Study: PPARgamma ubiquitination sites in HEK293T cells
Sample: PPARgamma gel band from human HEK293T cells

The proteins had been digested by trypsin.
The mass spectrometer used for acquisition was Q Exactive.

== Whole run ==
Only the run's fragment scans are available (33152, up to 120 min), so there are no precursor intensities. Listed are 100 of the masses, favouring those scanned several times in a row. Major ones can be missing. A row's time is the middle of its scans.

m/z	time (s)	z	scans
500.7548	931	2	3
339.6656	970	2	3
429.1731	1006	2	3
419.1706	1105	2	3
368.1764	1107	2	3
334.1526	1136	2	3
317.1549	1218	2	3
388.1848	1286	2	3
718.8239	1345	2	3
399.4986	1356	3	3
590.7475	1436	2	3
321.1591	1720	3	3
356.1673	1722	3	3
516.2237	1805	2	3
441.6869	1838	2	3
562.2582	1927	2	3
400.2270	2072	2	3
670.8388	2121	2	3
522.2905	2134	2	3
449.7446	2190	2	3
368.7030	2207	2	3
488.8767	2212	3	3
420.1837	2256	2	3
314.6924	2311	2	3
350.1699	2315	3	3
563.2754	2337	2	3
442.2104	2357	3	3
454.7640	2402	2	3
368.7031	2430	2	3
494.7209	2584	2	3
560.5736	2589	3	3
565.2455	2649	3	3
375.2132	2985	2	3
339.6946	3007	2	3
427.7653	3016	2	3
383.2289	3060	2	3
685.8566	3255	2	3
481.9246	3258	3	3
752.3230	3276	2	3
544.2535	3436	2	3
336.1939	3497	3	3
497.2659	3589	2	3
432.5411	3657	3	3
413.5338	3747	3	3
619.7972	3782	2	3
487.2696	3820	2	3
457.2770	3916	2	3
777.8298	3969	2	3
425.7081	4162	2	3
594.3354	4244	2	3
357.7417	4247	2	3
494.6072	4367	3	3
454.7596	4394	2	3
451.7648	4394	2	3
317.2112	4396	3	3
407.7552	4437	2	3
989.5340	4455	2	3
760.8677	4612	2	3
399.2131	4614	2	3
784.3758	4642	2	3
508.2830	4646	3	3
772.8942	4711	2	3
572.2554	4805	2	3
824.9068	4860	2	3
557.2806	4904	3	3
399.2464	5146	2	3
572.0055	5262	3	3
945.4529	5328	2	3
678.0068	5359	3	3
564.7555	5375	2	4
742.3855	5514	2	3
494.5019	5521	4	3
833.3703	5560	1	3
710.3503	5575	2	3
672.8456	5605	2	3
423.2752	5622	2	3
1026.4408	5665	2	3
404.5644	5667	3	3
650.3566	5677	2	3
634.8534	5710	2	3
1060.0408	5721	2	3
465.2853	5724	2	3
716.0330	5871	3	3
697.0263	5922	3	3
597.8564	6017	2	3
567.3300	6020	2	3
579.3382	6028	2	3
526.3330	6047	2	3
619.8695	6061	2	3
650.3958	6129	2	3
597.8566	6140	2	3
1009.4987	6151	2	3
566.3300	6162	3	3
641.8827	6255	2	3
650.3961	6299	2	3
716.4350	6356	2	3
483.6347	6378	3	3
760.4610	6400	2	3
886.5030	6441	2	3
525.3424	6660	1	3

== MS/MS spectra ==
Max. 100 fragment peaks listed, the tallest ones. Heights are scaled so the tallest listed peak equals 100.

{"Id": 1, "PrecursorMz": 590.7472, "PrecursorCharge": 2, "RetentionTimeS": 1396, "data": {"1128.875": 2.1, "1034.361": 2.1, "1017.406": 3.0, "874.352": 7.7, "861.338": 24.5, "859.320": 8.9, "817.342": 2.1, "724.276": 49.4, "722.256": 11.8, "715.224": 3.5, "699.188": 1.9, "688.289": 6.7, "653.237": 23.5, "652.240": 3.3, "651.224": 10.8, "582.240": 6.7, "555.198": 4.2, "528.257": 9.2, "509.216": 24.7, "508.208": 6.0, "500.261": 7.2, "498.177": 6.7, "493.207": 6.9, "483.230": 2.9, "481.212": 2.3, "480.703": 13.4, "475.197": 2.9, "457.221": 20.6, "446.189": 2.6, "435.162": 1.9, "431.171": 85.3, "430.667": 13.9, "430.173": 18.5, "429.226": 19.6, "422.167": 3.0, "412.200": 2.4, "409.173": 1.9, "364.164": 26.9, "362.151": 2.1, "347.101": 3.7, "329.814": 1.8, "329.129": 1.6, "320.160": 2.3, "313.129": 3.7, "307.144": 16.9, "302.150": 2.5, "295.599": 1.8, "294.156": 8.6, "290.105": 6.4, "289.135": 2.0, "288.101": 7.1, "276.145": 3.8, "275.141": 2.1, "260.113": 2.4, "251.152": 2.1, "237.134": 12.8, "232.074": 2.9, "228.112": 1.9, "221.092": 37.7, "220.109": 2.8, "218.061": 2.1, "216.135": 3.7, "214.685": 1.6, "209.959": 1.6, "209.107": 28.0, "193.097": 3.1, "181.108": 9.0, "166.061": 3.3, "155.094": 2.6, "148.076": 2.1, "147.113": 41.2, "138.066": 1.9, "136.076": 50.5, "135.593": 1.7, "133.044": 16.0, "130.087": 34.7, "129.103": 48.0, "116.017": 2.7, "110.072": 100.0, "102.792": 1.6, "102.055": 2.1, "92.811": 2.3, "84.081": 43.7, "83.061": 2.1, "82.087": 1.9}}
Peak annotations: 84.081 is imm K-NH3; 102.055 is imm E; 110.072 is imm H; 129.103 is y1-H2O; 130.087 is y1-NH3; 133.044 is imm C(cam); 136.076 is imm Y; 147.113 is y1; 193.097 is a2; 218.061 is int(GC[Carbamidomethyl]); 221.092 is b2; 232.074 is int(AC[Carbamidomethyl]); 237.134 is int(VH); 289.135 is y2-H2O; 294.156 is int(GVH); 302.150 is b3-H2O; 307.144 is y2; 320.160 is b3; 347.101 is int(C[Carbamidomethyl]EG); 364.164 is y3; 409.173 is b7++; 422.167 is y7-H2O++; 429.226 is a4; 431.171 is y7++; 457.221 is b4; 475.197 is y4-H2O; 480.703 is y8++; 493.207 is y4; 498.177 is int(HAC[Carbamidomethyl]E); 500.261 is a5; 509.216 is y9++; 528.257 is b5; 582.240 is precursor-NH3++; 653.237 is y5; 688.289 is b6; 724.276 is y6; 817.342 is b7; 861.338 is y7; 874.352 is b8
Suggested sequence: YGVHAC[Carbamidomethyl]EGC[Carbamidomethyl]K - firm
From: Peroxisome proliferator-activated receptor gamma (PPARG, P37231) (or a close relative)

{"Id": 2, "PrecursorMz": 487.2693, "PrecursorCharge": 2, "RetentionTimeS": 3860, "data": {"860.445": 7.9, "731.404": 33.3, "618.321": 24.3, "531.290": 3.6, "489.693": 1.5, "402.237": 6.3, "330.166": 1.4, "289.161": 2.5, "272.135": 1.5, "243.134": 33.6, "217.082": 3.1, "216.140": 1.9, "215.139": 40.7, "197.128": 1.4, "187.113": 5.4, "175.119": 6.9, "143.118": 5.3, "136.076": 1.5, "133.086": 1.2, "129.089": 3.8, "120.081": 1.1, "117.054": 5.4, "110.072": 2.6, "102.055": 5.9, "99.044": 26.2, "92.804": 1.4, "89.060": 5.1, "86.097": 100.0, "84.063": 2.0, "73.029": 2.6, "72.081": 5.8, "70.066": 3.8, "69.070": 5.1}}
Peak annotations: 86.097 is imm L/I; 102.055 is imm E; 175.119 is y1; 215.139 is a2; 217.082 is int(SE); 243.134 is b2; 272.135 is y2-NH3; 289.161 is y2; 330.166 is int(EIS); 531.290 is y4; 618.321 is y5; 731.404 is y6; 860.445 is y7
Suggested sequence: IEISELNR - firm
From: Keratin, type II cytoskeletal 1 (KRT1, P04264) (or a close relative), a common contaminant

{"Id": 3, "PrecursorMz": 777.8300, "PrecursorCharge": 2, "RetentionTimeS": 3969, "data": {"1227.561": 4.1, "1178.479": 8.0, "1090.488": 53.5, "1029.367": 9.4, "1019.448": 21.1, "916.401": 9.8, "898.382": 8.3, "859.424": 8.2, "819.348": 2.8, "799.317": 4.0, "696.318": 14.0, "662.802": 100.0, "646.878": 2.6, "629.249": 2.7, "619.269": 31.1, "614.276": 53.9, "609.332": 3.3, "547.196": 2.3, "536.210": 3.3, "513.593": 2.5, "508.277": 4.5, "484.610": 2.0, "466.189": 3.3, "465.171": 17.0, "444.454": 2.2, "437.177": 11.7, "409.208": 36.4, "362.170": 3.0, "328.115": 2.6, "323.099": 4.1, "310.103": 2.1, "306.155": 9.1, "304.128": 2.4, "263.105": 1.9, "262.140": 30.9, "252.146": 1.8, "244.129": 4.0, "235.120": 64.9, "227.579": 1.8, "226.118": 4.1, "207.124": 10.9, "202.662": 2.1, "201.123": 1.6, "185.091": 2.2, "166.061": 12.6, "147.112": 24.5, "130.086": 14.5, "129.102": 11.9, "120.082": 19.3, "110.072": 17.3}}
Peak annotations: 110.072 is imm H; 120.082 is imm F; 129.102 is y1-H2O; 130.086 is y1-NH3; 147.112 is y1; 201.123 is int(TV); 207.124 is int(PH-CO); 235.120 is int(PH); 244.129 is y2-H2O; 262.140 is y2; 263.105 is int(FD); 306.155 is int(PHA); 310.103 is b3-H2O; 328.115 is b3; 362.170 is int(VFD); 409.208 is y3; 437.177 is a4; 465.171 is b4; 466.189 is int(PHAC[Carbamidomethyl]); 508.277 is y4; 536.210 is b5; 609.332 is y5; 614.276 is y10++; 629.249 is int(PHAC[Carbamidomethyl]Y); 662.802 is y11++; 859.424 is y7; 1019.448 is y8; 1029.367 is b9-H2O; 1090.488 is y9; 1227.561 is y10
Suggested sequence: DDPHAC[Carbamidomethyl]YSTVFDK - firm
From: Albumin (ALB, P02769, Bos taurus), a common contaminant

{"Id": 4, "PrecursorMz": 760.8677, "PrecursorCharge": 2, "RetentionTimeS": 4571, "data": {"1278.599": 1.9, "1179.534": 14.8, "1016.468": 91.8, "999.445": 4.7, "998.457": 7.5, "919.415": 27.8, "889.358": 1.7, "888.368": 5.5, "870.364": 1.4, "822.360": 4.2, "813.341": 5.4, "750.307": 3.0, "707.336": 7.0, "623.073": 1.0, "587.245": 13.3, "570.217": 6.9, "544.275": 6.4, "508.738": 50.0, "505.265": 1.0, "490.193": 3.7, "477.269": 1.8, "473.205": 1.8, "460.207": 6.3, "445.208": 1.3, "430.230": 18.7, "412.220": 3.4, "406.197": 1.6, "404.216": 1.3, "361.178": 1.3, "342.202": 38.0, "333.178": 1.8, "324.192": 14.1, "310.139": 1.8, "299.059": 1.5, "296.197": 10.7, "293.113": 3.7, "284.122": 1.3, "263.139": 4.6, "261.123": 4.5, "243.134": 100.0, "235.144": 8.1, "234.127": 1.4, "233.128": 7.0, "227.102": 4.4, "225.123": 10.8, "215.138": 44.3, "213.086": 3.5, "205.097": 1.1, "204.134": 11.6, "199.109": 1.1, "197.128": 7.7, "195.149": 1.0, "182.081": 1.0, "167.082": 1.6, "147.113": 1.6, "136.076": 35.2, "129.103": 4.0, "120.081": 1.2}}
Peak annotations: 129.103 is y1-H2O; 136.076 is imm Y; 147.113 is y1; 199.109 is int(PE-CO); 204.134 is y2; 213.086 is int(PD); 215.138 is a2; 225.123 is b2-H2O; 227.102 is int(PE); 233.128 is int(YP-CO); 235.144 is int(VY-CO); 243.134 is b2; 261.123 is int(YP); 263.139 is int(VY); 284.122 is int(PEG); 310.139 is int(PPD); 324.192 is b3-H2O; 333.178 is y3; 342.202 is b3; 412.220 is y4-H2O; 430.230 is y4; 460.207 is y8++; 473.205 is int(YPPD); 477.269 is a4; 490.193 is int(PDYN); 505.265 is b4; 508.738 is y9++; 544.275 is y5; 587.245 is int(PPDYN); 707.336 is y6; 822.360 is y7; 919.415 is y8; 998.457 is y9-H2O; 999.445 is y9-NH3; 1016.468 is y9; 1179.534 is y10; 1278.599 is y11
Suggested sequence: ELVYPPDYNPEGK - firm
From: X-ray repair cross-complementing protein 6 (XRCC6, P12956)

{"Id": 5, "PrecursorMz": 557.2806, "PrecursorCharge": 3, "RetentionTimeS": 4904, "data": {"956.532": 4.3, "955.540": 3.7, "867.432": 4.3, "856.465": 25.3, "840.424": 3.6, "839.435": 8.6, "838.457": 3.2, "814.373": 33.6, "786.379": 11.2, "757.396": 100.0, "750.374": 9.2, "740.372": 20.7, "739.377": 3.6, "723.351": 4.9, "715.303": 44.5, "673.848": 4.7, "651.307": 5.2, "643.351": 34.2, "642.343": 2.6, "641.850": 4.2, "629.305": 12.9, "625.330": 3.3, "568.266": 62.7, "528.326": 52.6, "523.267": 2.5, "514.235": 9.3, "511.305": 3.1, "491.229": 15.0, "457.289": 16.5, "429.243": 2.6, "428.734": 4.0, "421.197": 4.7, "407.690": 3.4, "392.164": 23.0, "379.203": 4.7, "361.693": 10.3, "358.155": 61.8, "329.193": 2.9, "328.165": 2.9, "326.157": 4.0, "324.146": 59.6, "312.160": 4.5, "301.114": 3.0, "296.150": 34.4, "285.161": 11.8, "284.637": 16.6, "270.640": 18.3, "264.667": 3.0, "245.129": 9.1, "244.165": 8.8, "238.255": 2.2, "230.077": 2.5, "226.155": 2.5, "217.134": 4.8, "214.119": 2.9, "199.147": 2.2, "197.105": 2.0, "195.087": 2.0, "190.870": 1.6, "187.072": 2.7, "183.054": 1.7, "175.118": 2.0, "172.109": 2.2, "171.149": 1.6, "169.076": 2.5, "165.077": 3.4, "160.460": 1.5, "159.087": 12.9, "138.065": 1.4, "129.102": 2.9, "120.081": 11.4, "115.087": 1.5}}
Peak annotations: 120.081 is imm F; 129.102 is y1-H2O; 187.072 is int(DA); 214.119 is int(VN); 217.134 is int(PF-CO); 226.155 is y2-H2O; 230.077 is int(ND); 244.165 is y2; 245.129 is int(PF); 264.667 is y5++; 284.637 is b4++; 296.150 is a2; 301.114 is int(NDA); 324.146 is b2; 358.155 is b5++; 379.203 is y7++; 392.164 is int(PFM[Oxidation]); 407.690 is b6++; 421.197 is b3; 428.734 is y8++; 457.289 is y4; 491.229 is int(PFM[Oxidation]V); 511.305 is y5-NH3; 528.326 is y5; 568.266 is b4; 641.850 is y12-CH4SO++; 643.351 is y6; 651.307 is b5-CH4SO; 673.848 is y12++; 715.303 is b5; 739.377 is y7-H2O; 740.372 is y7-NH3; 750.374 is b6-CH4SO; 757.396 is y7; 786.379 is a6; 814.373 is b6; 838.457 is y8-H2O; 839.435 is y8-NH3; 856.465 is y8; 955.540 is y9
Suggested sequence: HWPFM[Oxidation]VVNDAGRPK - firm
From: Heat shock cognate 71 kDa protein (HSPA8, P11142)

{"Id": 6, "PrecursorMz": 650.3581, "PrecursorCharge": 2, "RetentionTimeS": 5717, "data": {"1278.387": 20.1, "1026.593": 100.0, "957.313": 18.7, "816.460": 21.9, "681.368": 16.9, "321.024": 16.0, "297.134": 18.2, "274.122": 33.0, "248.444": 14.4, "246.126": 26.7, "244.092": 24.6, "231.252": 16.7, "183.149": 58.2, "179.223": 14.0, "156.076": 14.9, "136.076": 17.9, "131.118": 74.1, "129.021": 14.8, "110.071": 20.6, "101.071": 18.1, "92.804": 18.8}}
Peak annotations: 101.071 is imm Q; 246.126 is a2; 274.122 is b2; 816.460 is y7; 1026.593 is y9
Suggested sequence: IC[Carbamidomethyl]PIDITLAQR - tentative
From: Eukaryotic translation initiation factor 2D (EIF2D, P41214), if the peptide is right

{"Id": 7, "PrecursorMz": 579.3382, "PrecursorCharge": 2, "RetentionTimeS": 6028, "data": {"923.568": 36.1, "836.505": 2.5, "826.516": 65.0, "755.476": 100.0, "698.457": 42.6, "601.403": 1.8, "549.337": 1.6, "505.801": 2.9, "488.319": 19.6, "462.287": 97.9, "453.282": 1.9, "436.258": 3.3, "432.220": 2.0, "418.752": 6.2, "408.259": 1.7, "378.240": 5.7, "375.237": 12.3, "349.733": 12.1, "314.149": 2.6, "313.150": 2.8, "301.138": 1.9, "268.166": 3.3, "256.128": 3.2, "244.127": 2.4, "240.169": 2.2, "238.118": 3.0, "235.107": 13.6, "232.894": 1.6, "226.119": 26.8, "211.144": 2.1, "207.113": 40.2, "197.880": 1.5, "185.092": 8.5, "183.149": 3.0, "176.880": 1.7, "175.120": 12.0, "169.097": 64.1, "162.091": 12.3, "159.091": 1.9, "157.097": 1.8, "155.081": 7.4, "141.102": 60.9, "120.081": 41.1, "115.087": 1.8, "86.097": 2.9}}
Peak annotations: 86.097 is imm L/I; 120.081 is imm F; 141.102 is int(PA-CO); 155.081 is int(GP); 157.097 is int(SP-CO); 169.097 is int(PA); 175.120 is y1; 183.149 is int(PI-CO); 185.092 is int(SP); 207.113 is a2; 211.144 is int(PI); 226.119 is int(PAG); 235.107 is b2; 238.118 is int(SPA-H2O); 256.128 is int(SPA); 268.166 is int(GPI); 313.150 is int(SPAG); 314.149 is b3-H2O; 349.733 is y6++; 375.237 is y3; 378.240 is y7++; 436.258 is int(PAGPI); 453.282 is y9-H2O++; 462.287 is y9++; 488.319 is y4; 505.801 is y10++; 549.337 is int(PAGPIL); 601.403 is y5; 698.457 is y6; 755.476 is y7; 826.516 is y8; 923.568 is y9
Suggested sequence: FSPAGPILSIR - firm
From: Polyadenylate-binding protein 1 (PABPC1, P11940) (or a close relative)

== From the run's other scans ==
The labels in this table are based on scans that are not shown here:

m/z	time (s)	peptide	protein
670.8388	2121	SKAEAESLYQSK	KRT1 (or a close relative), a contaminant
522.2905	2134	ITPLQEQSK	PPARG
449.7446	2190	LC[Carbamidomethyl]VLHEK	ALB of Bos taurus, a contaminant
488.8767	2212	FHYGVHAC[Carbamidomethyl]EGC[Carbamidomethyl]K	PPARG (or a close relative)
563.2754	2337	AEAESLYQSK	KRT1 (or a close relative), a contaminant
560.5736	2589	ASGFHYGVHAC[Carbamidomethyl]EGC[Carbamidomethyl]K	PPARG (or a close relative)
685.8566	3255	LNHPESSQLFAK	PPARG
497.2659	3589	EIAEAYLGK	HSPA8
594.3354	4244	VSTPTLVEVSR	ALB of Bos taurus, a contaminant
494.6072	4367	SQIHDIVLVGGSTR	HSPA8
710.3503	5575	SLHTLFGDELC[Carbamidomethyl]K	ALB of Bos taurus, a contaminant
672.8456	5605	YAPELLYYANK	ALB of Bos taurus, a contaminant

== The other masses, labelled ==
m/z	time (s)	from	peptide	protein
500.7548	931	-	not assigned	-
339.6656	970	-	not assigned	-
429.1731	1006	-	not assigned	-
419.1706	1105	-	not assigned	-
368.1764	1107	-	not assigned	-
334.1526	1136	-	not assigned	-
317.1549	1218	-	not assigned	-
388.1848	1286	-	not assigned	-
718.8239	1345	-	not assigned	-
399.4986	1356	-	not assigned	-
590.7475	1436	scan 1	YGVHAC[Carbamidomethyl]EGC[Carbamidomethyl]K	PPARG (or a close relative)
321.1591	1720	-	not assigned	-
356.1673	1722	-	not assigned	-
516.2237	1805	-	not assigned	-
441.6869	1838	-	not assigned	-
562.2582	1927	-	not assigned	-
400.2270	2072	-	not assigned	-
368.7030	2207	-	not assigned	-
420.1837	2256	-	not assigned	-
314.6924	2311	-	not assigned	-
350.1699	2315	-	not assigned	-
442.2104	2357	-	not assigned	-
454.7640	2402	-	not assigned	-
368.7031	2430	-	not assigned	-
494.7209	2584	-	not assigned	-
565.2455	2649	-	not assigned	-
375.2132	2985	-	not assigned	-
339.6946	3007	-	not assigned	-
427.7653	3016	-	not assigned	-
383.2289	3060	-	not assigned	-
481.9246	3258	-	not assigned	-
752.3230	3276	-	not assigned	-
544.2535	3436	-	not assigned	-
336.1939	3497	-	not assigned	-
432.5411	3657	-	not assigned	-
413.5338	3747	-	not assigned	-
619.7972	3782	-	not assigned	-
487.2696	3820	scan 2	IEISELNR	KRT1 (or a close relative), a contaminant
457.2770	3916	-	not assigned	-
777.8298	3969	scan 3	DDPHAC[Carbamidomethyl]YSTVFDK	ALB of Bos taurus, a contaminant
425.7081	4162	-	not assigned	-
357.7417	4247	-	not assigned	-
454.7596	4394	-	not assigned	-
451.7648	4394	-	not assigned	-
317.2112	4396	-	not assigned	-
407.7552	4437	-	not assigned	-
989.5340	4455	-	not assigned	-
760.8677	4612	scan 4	ELVYPPDYNPEGK	XRCC6
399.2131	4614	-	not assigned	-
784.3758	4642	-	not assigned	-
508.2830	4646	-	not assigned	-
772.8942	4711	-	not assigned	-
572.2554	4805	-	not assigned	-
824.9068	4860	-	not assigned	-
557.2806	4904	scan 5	HWPFM[Oxidation]VVNDAGRPK	HSPA8
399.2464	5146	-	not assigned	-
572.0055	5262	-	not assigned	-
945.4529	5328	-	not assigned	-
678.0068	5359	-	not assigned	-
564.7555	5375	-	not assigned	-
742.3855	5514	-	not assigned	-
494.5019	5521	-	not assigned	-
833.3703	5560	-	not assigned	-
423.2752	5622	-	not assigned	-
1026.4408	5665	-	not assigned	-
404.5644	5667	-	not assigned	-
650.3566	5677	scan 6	IC[Carbamidomethyl]PIDITLAQR (uncertain)	EIF2D, if the peptide is right
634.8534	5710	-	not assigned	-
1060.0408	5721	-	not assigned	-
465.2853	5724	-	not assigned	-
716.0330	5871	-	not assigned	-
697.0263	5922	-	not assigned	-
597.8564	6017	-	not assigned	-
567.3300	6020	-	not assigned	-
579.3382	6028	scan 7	FSPAGPILSIR	PABPC1 (or a close relative)
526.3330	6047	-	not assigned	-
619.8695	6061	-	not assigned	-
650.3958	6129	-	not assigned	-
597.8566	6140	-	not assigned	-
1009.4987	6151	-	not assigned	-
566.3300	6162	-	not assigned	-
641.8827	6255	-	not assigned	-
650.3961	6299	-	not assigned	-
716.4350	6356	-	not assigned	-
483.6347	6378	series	likely a PEG-type polymer or detergent, in a series 44.026 Da apart in neutral mass	-
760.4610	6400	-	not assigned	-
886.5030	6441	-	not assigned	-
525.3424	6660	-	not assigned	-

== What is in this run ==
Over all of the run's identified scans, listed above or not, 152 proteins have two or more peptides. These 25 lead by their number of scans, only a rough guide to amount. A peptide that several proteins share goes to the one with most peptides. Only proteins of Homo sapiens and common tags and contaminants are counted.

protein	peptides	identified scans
Peroxisome proliferator-activated receptor gamma (PPARG, P37231)	49	283
Albumin (ALB, P02769, Bos taurus), a common contaminant	46	85
Keratin, type II cytoskeletal 1 (KRT1, P04264), a common contaminant	43	85
Heat shock cognate 71 kDa protein (HSPA8, P11142)	37	84
Heat shock 70 kDa protein 1A (HSPA1A, P0DMV8)	27	65
Heterogeneous nuclear ribonucleoprotein M (HNRNPM, P52272)	32	44
X-ray repair cross-complementing protein 6 (XRCC6, P12956)	19	36
Polyadenylate-binding protein 1 (PABPC1, P11940)	25	33
Keratin, type I cytoskeletal 10 (KRT10, P13645), a common contaminant	24	33
Keratin, type II cytoskeletal 6A (KRT6A, P02538), a common contaminant	24	31
Stress-70 protein, mitochondrial (HSPA9, P38646)	21	30
Keratin, type I cytoskeletal 9 (KRT9, P35527), a common contaminant	16	24
Albumin (ALB, P02768)	16	24
Lamin-B1 (LMNB1, P20700)	18	23
Probable ATP-dependent RNA helicase DDX17 (DDX17, Q92841)	17	22
GMP synthase [glutamine-hydrolyzing] (GMPS, P49915)	15	20
ATP-dependent RNA helicase DDX3X (DDX3X, O00571)	14	20
RNA-binding protein 14 (RBM14, Q96PK6)	16	19
Moesin (MSN, P26038)	16	19
Heat shock protein 75 kDa, mitochondrial (TRAP1, Q12931)	16	18
Lysine--tRNA ligase (KARS1, Q15046)	12	18
CTP synthase 1 (CTPS1, P17812)	15	17
Keratin, type II cytoskeletal 2 epidermal (KRT2, P35908), a common contaminant	12	17
Trypsin (P00761, Sus scrofa), a common contaminant	9	17
Trifunctional enzyme subunit alpha, mitochondrial (HADHA, P40939)	14	15